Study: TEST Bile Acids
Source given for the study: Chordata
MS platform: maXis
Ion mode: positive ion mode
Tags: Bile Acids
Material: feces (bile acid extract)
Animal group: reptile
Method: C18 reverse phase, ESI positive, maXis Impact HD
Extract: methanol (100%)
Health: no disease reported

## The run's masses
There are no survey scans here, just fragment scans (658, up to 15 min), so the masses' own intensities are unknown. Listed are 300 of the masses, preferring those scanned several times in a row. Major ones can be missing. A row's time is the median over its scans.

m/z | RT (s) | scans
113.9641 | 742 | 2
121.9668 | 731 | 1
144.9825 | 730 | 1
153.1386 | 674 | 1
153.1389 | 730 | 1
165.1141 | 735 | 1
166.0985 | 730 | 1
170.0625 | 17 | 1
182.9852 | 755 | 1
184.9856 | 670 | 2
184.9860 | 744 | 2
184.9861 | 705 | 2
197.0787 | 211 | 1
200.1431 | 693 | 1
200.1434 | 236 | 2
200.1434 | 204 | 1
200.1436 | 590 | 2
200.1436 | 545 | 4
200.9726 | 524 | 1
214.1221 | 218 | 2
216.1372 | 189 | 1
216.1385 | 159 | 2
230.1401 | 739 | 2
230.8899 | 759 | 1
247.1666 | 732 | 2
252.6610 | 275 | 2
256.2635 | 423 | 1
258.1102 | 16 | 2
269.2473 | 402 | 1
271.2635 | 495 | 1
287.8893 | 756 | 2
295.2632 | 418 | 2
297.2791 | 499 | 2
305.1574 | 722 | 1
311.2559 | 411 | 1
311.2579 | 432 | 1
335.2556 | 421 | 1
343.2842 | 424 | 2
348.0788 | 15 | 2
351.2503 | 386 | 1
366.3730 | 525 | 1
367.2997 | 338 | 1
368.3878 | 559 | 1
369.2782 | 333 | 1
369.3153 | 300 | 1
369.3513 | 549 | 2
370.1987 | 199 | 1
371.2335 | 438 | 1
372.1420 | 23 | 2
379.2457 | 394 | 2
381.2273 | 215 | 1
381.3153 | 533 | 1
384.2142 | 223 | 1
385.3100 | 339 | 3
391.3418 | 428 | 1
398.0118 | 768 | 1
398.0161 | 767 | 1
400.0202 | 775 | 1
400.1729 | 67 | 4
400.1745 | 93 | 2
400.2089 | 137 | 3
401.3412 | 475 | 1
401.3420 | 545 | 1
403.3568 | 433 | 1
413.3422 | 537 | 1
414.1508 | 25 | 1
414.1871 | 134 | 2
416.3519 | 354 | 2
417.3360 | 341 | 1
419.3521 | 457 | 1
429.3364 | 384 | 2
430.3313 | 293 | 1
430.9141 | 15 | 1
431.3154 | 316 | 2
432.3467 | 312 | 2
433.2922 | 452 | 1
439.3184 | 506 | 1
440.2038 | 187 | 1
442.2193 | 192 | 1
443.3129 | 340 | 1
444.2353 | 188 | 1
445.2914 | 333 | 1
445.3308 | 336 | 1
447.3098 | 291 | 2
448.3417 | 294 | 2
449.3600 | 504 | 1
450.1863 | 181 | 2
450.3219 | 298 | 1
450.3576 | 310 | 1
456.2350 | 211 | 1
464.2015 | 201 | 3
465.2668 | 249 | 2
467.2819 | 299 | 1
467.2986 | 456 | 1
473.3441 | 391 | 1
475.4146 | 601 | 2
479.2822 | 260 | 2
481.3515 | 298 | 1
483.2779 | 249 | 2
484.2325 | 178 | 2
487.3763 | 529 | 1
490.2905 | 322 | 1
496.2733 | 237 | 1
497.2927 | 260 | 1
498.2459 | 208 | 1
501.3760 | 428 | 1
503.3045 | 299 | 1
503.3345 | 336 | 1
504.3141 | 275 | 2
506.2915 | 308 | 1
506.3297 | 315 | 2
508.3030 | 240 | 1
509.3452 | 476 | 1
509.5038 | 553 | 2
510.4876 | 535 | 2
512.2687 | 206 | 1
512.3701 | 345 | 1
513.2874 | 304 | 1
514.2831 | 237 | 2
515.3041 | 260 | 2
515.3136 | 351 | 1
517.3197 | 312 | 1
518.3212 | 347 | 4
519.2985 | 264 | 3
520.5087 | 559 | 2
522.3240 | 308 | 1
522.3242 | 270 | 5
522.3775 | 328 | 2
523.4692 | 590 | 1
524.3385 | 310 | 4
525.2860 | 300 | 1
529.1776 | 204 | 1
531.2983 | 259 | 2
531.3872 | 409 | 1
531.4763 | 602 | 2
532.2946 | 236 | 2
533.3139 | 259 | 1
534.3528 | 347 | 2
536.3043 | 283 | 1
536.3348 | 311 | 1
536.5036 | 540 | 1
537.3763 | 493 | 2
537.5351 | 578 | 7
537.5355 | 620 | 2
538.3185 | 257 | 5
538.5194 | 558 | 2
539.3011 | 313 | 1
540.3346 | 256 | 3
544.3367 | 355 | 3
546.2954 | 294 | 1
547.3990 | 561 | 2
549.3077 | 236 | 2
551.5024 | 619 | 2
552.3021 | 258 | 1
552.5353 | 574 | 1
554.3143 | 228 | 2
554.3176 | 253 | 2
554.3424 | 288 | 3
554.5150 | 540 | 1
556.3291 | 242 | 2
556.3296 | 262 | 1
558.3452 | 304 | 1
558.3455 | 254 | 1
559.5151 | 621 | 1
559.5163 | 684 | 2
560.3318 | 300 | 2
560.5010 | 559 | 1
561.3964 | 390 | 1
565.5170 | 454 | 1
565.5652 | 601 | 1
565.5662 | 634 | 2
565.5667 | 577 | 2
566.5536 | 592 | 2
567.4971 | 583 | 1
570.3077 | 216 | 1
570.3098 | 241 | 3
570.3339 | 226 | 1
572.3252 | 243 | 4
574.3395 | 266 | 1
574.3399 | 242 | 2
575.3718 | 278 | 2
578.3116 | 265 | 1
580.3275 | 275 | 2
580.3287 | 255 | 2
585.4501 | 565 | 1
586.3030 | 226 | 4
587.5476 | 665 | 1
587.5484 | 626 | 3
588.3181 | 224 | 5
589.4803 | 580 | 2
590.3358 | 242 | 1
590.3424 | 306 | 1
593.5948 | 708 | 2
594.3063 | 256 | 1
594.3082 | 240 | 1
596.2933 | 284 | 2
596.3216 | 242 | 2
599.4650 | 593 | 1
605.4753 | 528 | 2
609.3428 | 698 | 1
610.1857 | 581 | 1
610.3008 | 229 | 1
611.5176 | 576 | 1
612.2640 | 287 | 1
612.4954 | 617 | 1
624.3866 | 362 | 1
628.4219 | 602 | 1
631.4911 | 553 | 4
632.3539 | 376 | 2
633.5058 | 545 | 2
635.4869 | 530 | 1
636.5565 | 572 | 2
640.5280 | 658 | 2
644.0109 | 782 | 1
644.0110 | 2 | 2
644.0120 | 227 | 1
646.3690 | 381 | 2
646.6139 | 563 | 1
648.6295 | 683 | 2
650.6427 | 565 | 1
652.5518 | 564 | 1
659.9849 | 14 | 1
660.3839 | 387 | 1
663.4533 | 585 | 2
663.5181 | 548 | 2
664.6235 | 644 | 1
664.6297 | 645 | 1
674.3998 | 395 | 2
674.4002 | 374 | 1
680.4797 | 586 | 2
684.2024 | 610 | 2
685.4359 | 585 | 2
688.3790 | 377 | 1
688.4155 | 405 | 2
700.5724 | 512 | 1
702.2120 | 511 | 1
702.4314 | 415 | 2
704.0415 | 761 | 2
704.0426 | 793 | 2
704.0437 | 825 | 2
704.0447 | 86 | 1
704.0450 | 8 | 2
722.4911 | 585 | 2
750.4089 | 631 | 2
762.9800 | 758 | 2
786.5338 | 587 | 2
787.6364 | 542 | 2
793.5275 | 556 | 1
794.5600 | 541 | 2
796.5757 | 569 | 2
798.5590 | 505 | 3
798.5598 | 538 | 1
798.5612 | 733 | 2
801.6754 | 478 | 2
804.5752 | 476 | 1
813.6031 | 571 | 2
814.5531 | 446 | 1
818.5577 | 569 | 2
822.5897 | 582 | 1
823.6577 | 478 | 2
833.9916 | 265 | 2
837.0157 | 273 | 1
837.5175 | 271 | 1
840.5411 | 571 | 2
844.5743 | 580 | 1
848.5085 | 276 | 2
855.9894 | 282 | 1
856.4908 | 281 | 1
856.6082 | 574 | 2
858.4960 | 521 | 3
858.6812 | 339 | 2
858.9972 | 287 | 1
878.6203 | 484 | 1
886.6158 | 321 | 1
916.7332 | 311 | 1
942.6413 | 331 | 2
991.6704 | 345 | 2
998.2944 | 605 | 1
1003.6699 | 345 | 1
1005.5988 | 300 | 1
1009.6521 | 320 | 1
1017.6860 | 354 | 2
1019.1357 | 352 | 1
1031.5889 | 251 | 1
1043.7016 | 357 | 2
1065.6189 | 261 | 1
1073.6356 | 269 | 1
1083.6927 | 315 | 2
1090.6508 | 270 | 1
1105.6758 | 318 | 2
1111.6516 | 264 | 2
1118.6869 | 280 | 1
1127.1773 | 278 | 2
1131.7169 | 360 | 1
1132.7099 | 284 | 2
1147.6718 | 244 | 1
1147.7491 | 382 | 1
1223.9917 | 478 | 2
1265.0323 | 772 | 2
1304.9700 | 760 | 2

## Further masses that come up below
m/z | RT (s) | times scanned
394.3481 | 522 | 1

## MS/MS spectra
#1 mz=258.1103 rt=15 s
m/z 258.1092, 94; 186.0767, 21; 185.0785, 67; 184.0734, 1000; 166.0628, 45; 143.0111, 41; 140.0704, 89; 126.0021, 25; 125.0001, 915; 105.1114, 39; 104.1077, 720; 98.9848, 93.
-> Neutral formula C8H20NO6P ([M+H]+); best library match Glycero-3-phosphocholine, SMILES C[N+](C)(C)CCOP(=O)([O-])OCC(O)CO.

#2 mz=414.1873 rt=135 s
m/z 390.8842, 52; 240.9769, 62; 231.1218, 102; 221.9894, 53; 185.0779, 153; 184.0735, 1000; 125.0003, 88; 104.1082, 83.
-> A weak lead: LPC 8:1;O2, C16H32NO9P, [M+H]+. (p = 0.81)

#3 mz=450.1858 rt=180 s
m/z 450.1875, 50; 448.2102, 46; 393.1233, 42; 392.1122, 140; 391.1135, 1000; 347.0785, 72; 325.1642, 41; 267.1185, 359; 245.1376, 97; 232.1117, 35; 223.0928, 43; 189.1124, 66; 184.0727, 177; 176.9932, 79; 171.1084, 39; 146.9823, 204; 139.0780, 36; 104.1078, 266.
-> Likely the lipid LPC 9:1;O2 (C17H34NO9P, [M+Na]+). (p = 0.89)

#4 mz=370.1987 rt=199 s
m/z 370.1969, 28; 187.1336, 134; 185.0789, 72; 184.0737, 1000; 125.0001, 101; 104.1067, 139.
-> Likely the lipid LPC 7:0 (C15H32NO7P, [M+H]+). (p = 0.80)

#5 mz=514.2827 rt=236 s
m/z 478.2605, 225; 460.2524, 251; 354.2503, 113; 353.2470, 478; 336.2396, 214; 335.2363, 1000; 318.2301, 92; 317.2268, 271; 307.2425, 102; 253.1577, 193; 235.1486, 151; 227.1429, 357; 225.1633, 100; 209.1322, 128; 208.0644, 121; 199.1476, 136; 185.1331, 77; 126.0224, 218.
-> [M+H]+ of C26H43NO7S, probably 7-oxo-taurodeoxycholate, CC(CCC(=O)NCCS(=O)(=O)O)C1CCC2C3C(=O)CC4CC(O)CCC4(C)C3CC(O)C12C. (p = 0.70). Class: Steroids and steroid derivatives.
Possible structures for C26H43NO7S [M+H]+ (probability): 0.70 7-oxo-taurodeoxycholate, CC(CCC(=O)NCCS(=O)(=O)O)C1CCC2C3C(=O)CC4CC(O)CCC4(C)C3CC(O)C12C; 0.30 other

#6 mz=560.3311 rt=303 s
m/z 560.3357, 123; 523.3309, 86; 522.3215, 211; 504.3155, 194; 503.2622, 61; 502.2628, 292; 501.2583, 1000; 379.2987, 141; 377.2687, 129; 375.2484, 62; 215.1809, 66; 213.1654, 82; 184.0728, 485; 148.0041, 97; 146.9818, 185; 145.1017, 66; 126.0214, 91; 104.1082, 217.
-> Assigned ions: 522.3215 C25H49NO8P+, 501.2583 C23H43NaO8P+, 377.2687 C23H37O4+, 146.9818 C2H5NaO4P+. Likely the lipid LPC 18:1;O (C26H52NO8P, [M+Na]+). (p = 0.75)

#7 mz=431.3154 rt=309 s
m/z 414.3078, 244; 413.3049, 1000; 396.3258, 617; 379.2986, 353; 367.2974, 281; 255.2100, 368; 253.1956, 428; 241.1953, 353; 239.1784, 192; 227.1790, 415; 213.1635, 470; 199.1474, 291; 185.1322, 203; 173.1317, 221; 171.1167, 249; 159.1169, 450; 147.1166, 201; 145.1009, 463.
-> Fragment formulas: 413.3049 C27H41O3+, 213.1635 C16H21+, 159.1169 C12H15+, 145.1009 C11H13+. Likely CC(CCCC(CO)C(=O)O)C1CCC2C3C(O)CC4CC(O)CCC4(C)C3CC(O)C12C or a close isomer (C27H46O6, [M+H-2H2O]+). (p = 0.85). Class: Steroids and steroid derivatives.
Possible structures for C27H46O6 [M+H-2H2O]+ (probability): 0.30 CC(CCCC(CO)C(=O)O)C1CCC2C3C(O)CC4CC(O)CCC4(C)C3CC(O)C12C; 0.07 CC(CCC(O)C(C)C(=O)O)C1CCC2C3C(O)CC4CC(O)CCC4(C)C3CC(O)C12C; 0.04 CC(CC(O)CC(C)C1CCC2C3C(O)CC4CC(O)CCC4(C)C3CC(O)C12C)C(=O)O; 0.59 other

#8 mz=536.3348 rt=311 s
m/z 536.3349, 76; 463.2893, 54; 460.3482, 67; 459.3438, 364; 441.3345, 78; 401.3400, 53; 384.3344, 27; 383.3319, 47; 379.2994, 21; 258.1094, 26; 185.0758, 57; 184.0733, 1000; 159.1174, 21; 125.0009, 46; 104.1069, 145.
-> Likely the lipid PC 18:1 (C26H50NO8P, [M+H]+). (p = 0.83)

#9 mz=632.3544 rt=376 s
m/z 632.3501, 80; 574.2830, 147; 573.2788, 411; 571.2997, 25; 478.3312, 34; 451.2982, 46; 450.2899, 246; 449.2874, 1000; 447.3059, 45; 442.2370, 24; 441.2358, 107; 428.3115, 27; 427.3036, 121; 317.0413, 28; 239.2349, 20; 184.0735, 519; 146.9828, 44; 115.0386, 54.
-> Tentative: PC 21:1;O2 (C29H56NO10P, [M+Na]+). Class: phosphatidylcholine.

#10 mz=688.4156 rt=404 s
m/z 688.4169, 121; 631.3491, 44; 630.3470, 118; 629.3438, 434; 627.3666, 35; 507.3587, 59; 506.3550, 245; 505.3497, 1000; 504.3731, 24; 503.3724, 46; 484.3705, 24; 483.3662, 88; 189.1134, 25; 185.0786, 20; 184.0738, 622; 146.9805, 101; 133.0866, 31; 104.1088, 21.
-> [M+Na]+ of PC 25:1;O2, C33H64NO10P. (p = 0.94)

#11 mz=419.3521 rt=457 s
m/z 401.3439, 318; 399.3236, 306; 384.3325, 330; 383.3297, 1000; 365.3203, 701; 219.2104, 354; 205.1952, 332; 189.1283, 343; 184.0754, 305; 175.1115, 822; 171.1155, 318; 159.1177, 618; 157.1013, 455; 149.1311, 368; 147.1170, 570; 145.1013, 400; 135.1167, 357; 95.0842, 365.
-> C27H46O3, [M+H]+: cholestan-6-oxo-3,5-diol (LMST01010126) or an isomer (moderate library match). CC(C)CCCC(C)C1CCC2C3CC(=O)C4(O)CC(O)CCC4(C)C3CCC12C. Belongs to Lipids and lipid-like molecules / Steroids and steroid derivatives.

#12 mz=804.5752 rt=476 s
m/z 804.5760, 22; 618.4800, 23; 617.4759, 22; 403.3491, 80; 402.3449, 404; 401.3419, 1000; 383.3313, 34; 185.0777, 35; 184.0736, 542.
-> A weak lead: PS 37:1, C43H82NO10P, [M+H]+. (p = 0.68)

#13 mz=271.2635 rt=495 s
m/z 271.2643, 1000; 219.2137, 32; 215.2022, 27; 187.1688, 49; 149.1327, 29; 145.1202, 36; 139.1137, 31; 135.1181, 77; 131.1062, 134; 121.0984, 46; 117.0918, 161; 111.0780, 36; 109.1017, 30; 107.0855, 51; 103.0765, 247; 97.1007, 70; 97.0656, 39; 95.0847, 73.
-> Fragments: 131.1062 C7H15O2+, 117.0918 C6H13O2+, 95.0847 C7H11+. [M+H]+ of C17H34O2; a weak lead is Methyl hexadecanoate, CCCCCCCCCCCCCCCC(=O)OC or something close to it. (p = 0.58) Class: Fatty Acyls.

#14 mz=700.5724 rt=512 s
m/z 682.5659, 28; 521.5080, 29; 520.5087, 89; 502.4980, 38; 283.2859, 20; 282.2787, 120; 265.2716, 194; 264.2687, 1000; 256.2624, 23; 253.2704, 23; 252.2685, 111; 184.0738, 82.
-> Assigned ions: 520.5087 C34H66NO2+, 282.2787 C18H36NO+, 264.2687 C18H34N+, 252.2685 C17H34N+. The fragments point to hexosylceramide: HexCer 18:1;O2/16:0, C40H77NO8, [M+H]+.

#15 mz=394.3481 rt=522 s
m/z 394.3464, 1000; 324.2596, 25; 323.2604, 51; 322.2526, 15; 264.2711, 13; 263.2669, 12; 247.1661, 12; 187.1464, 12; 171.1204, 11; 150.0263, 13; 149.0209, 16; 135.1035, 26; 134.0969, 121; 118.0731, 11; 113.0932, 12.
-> [M+H]+ of C28H43N, probably DODPA, CC(C)(C)CC(C)(C)c1ccc(Nc2ccc(C(C)(C)CC(C)(C)C)cc2)cc1. (p = 0.72). Class: Benzene and substituted derivatives. This scan alone may not settle the call.
Possible structures for C28H43N [M+H]+ (probability): 0.72 DODPA, CC(C)(C)CC(C)(C)c1ccc(Nc2ccc(C(C)(C)CC(C)(C)C)cc2)cc1; 0.08 CCC(C)CC(C)(C)c1ccc(Nc2ccc(C(C)(C)CC(C)(C)C)cc2)cc1; 0.03 CC(C)CCC(C)(C)c1ccc(Nc2ccc(C(C)(C)CC(C)(C)C)cc2)cc1; 0.17 other

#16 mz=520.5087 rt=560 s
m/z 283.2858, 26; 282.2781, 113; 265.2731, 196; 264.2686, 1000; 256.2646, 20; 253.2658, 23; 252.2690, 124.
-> Lipid: Cer 18:1;O2/16:0 (C34H67NO3, [M+H-H2O]+). Double-bond positions are not determined.

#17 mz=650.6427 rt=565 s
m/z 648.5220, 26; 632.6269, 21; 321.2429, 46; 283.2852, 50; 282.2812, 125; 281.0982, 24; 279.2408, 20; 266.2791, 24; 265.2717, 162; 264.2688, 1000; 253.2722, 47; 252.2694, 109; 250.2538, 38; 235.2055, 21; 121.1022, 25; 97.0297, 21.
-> Cer 18:1;O2/24:0, C42H83NO3, [M+H]+; ceramide by its class-specific fragments.

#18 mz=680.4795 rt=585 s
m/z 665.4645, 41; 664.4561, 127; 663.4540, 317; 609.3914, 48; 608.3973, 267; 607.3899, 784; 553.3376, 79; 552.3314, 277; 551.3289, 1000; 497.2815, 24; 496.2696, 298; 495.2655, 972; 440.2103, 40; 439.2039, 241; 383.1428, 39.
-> [M+NH4]+ of C42H63O4P, probably Tris(2,4-di-tert-butylphenyl)phosphate, CC(C)(C)c1ccc(OP(=O)(Oc2ccc(C(C)(C)C)cc2C(C)(C)C)Oc2ccc(C(C)(C)C)cc2C(C)(C)C)c(C(C)(C)C)c1. (p = 0.80). Class: Organic phosphoric acids and derivatives.
Possible structures for C42H63O4P [M+NH4]+ (probability): 0.80 Tris(2,4-di-tert-butylphenyl)phosphate, CC(C)(C)c1ccc(OP(=O)(Oc2ccc(C(C)(C)C)cc2C(C)(C)C)Oc2ccc(C(C)(C)C)cc2C(C)(C)C)c(C(C)(C)C)c1; 0.20 other

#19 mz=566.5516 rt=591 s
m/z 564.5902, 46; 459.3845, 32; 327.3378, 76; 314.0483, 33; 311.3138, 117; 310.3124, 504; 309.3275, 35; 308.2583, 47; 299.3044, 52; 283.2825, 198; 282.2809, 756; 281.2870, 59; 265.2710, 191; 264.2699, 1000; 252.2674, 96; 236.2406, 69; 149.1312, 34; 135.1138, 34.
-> Lipid: Cer 18:1;O2/18:0 (C36H71NO3, [M+H]+). Double-bond positions are not determined.

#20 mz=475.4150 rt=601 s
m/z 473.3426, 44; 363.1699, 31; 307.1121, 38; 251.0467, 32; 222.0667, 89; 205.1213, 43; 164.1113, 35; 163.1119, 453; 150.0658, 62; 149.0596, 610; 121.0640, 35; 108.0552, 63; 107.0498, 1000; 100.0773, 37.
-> Fragments: 163.1119 C11H15O+, 149.0596 C9H9O2+, 107.0498 C7H7O+. [M+H]+ of C31H54O3; a weak lead is octadecyl 3-(3-tert-butyl-4-hydroxyphenyl)propanoate, CCCCCCCCCCCCCCCCCCOC(=O)CCc1ccc(O)c(C(C)(C)C)c1 or something close to it. (p = 0.69) Class: Fatty Acyls.

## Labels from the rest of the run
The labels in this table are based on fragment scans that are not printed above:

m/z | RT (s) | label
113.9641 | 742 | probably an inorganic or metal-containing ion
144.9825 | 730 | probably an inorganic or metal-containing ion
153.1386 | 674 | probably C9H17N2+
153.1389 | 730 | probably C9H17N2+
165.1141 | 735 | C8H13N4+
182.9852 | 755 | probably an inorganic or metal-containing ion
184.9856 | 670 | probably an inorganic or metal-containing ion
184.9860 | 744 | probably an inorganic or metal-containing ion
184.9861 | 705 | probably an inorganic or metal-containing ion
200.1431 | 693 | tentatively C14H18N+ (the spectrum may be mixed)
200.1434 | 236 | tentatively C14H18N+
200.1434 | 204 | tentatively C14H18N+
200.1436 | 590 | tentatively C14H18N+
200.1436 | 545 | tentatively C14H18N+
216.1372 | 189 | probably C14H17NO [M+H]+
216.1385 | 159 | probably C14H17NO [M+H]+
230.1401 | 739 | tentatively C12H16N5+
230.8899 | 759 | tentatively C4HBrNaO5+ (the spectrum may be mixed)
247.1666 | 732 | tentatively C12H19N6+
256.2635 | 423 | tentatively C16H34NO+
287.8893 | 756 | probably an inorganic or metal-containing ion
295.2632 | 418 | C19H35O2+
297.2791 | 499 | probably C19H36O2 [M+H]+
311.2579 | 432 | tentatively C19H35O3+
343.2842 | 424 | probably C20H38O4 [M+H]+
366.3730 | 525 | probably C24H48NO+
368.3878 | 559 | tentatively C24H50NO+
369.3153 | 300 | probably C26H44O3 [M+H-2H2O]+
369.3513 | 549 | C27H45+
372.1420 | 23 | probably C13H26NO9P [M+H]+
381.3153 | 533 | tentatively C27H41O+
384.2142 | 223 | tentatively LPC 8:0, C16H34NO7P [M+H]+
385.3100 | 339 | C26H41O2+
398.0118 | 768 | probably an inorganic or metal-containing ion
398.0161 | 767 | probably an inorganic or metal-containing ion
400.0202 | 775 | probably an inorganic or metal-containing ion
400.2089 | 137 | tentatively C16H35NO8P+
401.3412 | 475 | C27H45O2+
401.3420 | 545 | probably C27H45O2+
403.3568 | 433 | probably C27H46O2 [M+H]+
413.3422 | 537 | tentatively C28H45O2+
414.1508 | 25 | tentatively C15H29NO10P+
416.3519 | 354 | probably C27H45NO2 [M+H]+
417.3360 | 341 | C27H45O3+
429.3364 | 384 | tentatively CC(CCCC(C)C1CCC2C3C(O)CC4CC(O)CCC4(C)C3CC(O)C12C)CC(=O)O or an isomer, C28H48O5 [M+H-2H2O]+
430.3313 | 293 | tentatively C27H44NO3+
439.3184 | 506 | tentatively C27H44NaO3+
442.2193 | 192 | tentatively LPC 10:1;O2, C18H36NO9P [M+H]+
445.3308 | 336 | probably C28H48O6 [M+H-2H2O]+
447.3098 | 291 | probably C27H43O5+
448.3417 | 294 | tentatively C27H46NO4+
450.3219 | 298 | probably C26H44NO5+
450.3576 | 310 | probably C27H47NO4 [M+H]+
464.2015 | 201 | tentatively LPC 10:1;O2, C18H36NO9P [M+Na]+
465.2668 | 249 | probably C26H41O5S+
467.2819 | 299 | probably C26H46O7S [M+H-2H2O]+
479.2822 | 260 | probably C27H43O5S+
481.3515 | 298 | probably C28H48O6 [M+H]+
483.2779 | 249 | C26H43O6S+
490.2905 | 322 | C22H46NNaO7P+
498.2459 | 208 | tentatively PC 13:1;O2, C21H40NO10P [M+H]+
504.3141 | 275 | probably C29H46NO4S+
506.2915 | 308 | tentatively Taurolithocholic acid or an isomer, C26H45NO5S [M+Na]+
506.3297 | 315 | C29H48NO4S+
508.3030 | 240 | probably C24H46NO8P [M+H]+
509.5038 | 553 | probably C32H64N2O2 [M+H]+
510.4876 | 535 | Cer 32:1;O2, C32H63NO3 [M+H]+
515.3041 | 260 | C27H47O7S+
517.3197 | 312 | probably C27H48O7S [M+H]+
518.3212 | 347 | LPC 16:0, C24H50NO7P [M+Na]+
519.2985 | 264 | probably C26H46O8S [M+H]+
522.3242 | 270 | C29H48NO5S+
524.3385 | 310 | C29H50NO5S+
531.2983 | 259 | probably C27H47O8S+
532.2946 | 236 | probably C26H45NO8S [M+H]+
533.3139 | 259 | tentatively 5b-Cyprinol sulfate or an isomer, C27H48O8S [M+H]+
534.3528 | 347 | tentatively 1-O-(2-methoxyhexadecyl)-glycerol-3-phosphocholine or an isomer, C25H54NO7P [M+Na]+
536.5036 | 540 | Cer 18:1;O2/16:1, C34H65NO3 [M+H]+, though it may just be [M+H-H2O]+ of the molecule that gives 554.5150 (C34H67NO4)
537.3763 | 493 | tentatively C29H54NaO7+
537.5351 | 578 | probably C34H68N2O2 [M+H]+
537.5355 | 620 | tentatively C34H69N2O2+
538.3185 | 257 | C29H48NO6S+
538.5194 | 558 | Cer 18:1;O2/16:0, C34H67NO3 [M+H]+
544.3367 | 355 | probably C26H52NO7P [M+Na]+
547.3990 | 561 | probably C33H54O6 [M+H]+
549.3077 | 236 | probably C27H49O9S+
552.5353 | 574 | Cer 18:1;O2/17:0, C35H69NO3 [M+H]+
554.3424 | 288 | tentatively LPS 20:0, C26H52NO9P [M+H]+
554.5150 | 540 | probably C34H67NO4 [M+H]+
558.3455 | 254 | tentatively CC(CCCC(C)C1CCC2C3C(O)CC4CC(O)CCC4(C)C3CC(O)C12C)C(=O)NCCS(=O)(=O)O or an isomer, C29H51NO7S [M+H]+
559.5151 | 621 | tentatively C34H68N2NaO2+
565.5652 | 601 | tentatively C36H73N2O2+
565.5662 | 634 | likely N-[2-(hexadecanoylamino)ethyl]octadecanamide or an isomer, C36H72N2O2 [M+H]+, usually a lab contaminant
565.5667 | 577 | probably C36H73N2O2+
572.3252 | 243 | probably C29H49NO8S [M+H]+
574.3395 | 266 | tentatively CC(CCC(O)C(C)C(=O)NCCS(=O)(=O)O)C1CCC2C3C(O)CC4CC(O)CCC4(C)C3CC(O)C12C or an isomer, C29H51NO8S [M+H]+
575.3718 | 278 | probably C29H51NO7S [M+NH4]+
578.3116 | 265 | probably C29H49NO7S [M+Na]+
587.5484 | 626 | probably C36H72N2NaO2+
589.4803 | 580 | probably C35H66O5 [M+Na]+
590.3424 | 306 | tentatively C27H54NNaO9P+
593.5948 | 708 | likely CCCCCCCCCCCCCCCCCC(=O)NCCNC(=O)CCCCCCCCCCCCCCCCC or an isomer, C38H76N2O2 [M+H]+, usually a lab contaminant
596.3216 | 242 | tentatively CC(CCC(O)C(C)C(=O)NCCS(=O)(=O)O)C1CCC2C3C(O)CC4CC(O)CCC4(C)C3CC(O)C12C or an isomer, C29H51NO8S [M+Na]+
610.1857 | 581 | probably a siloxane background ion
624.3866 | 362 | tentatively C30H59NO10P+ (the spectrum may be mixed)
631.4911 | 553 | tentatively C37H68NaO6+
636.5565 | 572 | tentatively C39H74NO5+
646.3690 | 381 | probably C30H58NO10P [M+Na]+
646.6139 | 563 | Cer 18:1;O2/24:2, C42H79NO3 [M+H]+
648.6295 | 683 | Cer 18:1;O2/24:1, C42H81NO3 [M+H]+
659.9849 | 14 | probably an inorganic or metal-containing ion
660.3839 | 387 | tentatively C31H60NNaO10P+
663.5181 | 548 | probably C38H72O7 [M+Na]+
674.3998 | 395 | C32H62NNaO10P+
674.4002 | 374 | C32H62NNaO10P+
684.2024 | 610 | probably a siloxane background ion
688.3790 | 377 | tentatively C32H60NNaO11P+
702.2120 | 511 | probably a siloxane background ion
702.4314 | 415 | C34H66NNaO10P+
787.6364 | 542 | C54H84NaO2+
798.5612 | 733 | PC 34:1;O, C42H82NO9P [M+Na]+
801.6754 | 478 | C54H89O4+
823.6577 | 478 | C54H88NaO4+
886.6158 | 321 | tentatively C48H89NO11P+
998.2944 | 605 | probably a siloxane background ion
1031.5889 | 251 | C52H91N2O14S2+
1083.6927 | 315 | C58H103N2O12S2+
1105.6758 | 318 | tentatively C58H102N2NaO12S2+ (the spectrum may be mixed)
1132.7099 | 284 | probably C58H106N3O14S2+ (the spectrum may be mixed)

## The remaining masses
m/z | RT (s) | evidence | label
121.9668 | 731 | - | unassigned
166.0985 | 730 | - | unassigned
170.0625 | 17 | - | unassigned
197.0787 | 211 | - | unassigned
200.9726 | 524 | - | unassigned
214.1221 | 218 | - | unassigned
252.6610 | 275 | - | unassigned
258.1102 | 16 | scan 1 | putatively Glycero-3-phosphocholine, C8H20NO6P [M+H]+
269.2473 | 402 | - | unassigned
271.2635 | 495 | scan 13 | tentatively Methyl hexadecanoate or an isomer, C17H34O2 [M+H]+
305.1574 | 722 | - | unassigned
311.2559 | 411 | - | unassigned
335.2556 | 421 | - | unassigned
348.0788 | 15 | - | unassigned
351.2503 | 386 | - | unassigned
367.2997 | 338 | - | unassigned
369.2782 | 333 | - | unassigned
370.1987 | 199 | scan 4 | likely LPC 7:0, C15H32NO7P [M+H]+, often an added standard
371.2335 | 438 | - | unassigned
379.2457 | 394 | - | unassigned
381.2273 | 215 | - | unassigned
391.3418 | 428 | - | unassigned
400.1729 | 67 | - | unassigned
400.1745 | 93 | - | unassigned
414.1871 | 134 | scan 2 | tentatively LPC 8:1;O2, C16H32NO9P [M+H]+
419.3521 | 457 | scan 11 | tentatively cholestan-6-oxo-3,5-diol (LMST01010126) or an isomer, C27H46O3 [M+H]+
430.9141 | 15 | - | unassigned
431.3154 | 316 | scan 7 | likely CC(CCCC(CO)C(=O)O)C1CCC2C3C(O)CC4CC(O)CCC4(C)C3CC(O)C12C or an isomer, C27H46O6 [M+H-2H2O]+
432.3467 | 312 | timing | probably [M+H-H2O]+ of the molecule that gives 450.3576 (C27H47NO4)
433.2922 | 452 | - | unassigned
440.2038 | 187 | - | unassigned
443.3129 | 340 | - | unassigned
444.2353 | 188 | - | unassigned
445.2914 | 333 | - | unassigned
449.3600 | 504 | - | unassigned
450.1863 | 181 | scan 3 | likely LPC 9:1;O2, C17H34NO9P [M+Na]+
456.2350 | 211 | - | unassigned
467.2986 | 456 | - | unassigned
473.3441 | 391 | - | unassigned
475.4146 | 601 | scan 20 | tentatively octadecyl 3-(3-tert-butyl-4-hydroxyphenyl)propanoate or an isomer, C31H54O3 [M+H]+, usually a lab contaminant
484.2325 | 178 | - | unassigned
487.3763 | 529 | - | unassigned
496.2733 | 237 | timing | probably [M+H-H2O]+ of the molecule that gives 514.2831 (likely 7-oxo-taurodeoxycholate)
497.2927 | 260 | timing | probably [M+H-2H2O]+ of the molecule that gives 533.3139 (tentatively 5b-Cyprinol sulfate or an isomer)
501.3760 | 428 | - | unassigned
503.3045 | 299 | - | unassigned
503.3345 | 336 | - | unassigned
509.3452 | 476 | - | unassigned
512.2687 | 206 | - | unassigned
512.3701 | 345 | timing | probably [M+H]+ of the molecule that gives 534.3528 (C25H54NO7P)
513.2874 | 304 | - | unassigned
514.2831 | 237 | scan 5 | likely 7-oxo-taurodeoxycholate, C26H43NO7S [M+H]+
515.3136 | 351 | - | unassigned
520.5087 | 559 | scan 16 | Cer 18:1;O2/16:0, C34H67NO3 [M+H-H2O]+
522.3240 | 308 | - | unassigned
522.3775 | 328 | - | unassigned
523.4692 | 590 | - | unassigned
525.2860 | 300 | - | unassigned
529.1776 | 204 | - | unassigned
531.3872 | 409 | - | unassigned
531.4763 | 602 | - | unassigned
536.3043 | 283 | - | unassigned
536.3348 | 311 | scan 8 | likely PC 18:1, C26H50NO8P [M+H]+
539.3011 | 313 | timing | probably [M+Na]+ of the molecule that gives 517.3197 (C27H48O7S)
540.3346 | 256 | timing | probably [M+H-H2O]+ of the molecule that gives 558.3455 (C29H51NO7S)
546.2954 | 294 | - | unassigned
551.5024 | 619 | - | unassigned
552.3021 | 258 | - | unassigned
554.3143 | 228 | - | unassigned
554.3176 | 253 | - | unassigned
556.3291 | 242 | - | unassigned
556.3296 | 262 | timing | probably [M+H]+ of the molecule that gives 578.3116 (C29H49NO7S)
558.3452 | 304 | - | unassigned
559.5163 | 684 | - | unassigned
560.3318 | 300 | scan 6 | likely LPC 18:1;O, C26H52NO8P [M+Na]+
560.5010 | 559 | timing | probably [M+Na]+ of the molecule that gives 538.5194 (Cer 18:1;O2/16:0)
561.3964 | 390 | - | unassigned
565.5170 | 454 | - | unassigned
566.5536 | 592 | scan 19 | Cer 18:1;O2/18:0, C36H71NO3 [M+H]+
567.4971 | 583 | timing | probably [M+H]+ of the molecule that gives 589.4803 (C35H66O5)
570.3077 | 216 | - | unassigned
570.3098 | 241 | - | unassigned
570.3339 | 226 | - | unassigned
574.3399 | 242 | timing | probably [M+H]+ of the molecule that gives 596.3216 (C29H51NO8S)
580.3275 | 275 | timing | probably [M+Na]+ of the molecule that gives 575.3718 (C29H51NO7S)
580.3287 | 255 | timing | probably [M+Na]+ of the molecule that gives 558.3455 (C29H51NO7S)
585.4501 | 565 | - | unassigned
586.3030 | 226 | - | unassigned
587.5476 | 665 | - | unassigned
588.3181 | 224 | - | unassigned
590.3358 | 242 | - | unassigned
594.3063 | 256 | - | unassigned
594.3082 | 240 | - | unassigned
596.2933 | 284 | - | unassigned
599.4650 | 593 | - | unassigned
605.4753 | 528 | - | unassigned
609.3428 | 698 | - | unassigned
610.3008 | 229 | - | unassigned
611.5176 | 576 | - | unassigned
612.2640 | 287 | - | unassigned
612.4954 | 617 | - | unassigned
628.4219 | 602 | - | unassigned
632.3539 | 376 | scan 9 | tentatively PC 21:1;O2 or an isomer, C29H56NO10P [M+Na]+
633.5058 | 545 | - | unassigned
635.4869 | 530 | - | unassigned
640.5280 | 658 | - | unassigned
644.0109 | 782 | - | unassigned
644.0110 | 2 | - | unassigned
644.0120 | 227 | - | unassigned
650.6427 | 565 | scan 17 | Cer 18:1;O2/24:0, C42H83NO3 [M+H]+
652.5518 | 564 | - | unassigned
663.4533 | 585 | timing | probably [M+H]+ of the molecule that gives 680.4797 (likely Tris(2,4-di-tert-butylphenyl)phosphate), usually a lab contaminant
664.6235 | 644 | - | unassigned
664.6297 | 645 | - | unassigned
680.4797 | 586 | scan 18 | likely Tris(2,4-di-tert-butylphenyl)phosphate, C42H63O4P [M+NH4]+, usually a lab contaminant
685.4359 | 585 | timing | probably [M+Na]+ of the molecule that gives 680.4797 (likely Tris(2,4-di-tert-butylphenyl)phosphate), usually a lab contaminant
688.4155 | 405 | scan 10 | PC 25:1;O2, C33H64NO10P [M+Na]+
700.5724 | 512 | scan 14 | HexCer 18:1;O2/16:0, C40H77NO8 [M+H]+
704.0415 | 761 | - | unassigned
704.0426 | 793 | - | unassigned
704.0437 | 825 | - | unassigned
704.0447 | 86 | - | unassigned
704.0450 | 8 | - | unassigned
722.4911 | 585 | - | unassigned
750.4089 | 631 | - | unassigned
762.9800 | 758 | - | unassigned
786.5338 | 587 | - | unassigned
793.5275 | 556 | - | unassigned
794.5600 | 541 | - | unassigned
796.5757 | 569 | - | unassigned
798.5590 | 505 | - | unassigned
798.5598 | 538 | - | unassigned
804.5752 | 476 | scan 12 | tentatively PS 37:1, C43H82NO10P [M+H]+
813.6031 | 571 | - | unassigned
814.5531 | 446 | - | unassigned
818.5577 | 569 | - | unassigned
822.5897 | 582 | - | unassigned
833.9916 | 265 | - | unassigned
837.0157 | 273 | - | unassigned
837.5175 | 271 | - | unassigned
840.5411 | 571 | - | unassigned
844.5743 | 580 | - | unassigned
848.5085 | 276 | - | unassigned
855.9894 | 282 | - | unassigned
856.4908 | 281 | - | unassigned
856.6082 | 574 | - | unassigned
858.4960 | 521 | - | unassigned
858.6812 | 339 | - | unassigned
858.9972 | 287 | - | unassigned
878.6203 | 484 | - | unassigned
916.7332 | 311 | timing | probably [2M+NH4]+ of the molecule that gives 450.3576 (C27H47NO4)
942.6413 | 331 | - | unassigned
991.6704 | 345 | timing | probably [2M+H]+ of the molecule that gives 518.3212 (LPC 16:0)
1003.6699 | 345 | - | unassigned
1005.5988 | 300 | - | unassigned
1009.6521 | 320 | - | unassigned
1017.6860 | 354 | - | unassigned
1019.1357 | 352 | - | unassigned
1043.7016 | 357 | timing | probably [2M+H]+ of the molecule that gives 544.3367 (C26H52NO7P)
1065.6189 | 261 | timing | probably [2M+H]+ of the molecule that gives 533.3139 (tentatively 5b-Cyprinol sulfate or an isomer)
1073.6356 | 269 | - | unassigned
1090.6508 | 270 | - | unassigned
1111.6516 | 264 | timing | probably [2M+H]+ of the molecule that gives 578.3116 (C29H49NO7S)
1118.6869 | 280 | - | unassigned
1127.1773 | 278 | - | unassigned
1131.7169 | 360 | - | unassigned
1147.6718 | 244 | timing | probably [2M+H]+ of the molecule that gives 596.3216 (C29H51NO8S)
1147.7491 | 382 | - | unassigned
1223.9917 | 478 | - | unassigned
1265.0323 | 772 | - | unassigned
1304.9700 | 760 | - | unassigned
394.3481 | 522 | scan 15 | likely DODPA, C28H43N [M+H]+, usually a lab contaminant

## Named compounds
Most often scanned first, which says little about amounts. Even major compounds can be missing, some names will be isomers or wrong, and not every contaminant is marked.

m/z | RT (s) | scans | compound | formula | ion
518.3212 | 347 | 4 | LPC 16:0 | C24H50NO7P | [M+Na]+
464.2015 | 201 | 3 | tentatively LPC 10:1;O2 | C18H36NO9P | [M+Na]+
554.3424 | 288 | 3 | tentatively LPS 20:0 | C26H52NO9P | [M+H]+
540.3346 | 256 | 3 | tentatively CC(CCCC(C)C1CCC2C3C(O)CC4CC(O)CCC4(C)C3CC(O)C12C)C(=O)NCCS(=O)(=O)O or an isomer | C29H51NO7S | probably [M+H-H2O]+
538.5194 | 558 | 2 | Cer 18:1;O2/16:0 | C34H67NO3 | [M+H]+
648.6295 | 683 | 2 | Cer 18:1;O2/24:1 | C42H81NO3 | [M+H]+
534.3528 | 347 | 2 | tentatively 1-O-(2-methoxyhexadecyl)-glycerol-3-phosphocholine or an isomer | C25H54NO7P | [M+Na]+
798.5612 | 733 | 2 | PC 34:1;O | C42H82NO9P | [M+Na]+
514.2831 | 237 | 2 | likely 7-oxo-taurodeoxycholate | C26H43NO7S | [M+H]+
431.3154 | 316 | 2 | likely CC(CCCC(CO)C(=O)O)C1CCC2C3C(O)CC4CC(O)CCC4(C)C3CC(O)C12C or an isomer | C27H46O6 | [M+H-2H2O]+
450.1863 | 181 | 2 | likely LPC 9:1;O2 | C17H34NO9P | [M+Na]+
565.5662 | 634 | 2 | likely N-[2-(hexadecanoylamino)ethyl]octadecanamide or an isomer, usually a lab contaminant | C36H72N2O2 | [M+H]+
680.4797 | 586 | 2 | likely Tris(2,4-di-tert-butylphenyl)phosphate, usually a lab contaminant | C42H63O4P | [M+NH4]+
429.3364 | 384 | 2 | tentatively CC(CCCC(C)C1CCC2C3C(O)CC4CC(O)CCC4(C)C3CC(O)C12C)CC(=O)O or an isomer | C28H48O5 | [M+H-2H2O]+
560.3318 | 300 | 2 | likely LPC 18:1;O | C26H52NO8P | [M+Na]+
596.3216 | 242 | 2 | tentatively CC(CCC(O)C(C)C(=O)NCCS(=O)(=O)O)C1CCC2C3C(O)CC4CC(O)CCC4(C)C3CC(O)C12C or an isomer | C29H51NO8S | [M+Na]+
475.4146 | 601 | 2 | tentatively octadecyl 3-(3-tert-butyl-4-hydroxyphenyl)propanoate or an isomer, usually a lab contaminant | C31H54O3 | [M+H]+
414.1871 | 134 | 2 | tentatively LPC 8:1;O2 | C16H32NO9P | [M+H]+
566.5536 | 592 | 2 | Cer 18:1;O2/18:0 | C36H71NO3 | [M+H]+
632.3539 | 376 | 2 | tentatively PC 21:1;O2 or an isomer | C29H56NO10P | [M+Na]+
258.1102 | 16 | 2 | putatively Glycero-3-phosphocholine | C8H20NO6P | [M+H]+
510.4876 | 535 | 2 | Cer 32:1;O2 | C32H63NO3 | [M+H]+
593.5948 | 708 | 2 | likely CCCCCCCCCCCCCCCCCC(=O)NCCNC(=O)CCCCCCCCCCCCCCCCC or an isomer, usually a lab contaminant | C38H76N2O2 | [M+H]+
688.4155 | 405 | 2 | PC 25:1;O2 | C33H64NO10P | [M+Na]+
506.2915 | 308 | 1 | tentatively Taurolithocholic acid or an isomer | C26H45NO5S | [M+Na]+
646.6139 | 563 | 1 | Cer 18:1;O2/24:2 | C42H79NO3 | [M+H]+
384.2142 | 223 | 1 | tentatively LPC 8:0 | C16H34NO7P | [M+H]+
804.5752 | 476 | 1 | tentatively PS 37:1 | C43H82NO10P | [M+H]+
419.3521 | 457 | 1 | tentatively cholestan-6-oxo-3,5-diol (LMST01010126) or an isomer | C27H46O3 | [M+H]+
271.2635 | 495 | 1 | tentatively Methyl hexadecanoate or an isomer | C17H34O2 | [M+H]+
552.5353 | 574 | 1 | Cer 18:1;O2/17:0 | C35H69NO3 | [M+H]+
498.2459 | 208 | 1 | tentatively PC 13:1;O2 | C21H40NO10P | [M+H]+
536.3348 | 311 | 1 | likely PC 18:1 | C26H50NO8P | [M+H]+
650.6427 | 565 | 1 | Cer 18:1;O2/24:0 | C42H83NO3 | [M+H]+
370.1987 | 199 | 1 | likely LPC 7:0, often an added standard | C15H32NO7P | [M+H]+
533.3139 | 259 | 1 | tentatively 5b-Cyprinol sulfate or an isomer | C27H48O8S | [M+H]+
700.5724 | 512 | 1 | HexCer 18:1;O2/16:0 | C40H77NO8 | [M+H]+
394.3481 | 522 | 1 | likely DODPA, usually a lab contaminant | C28H43N | [M+H]+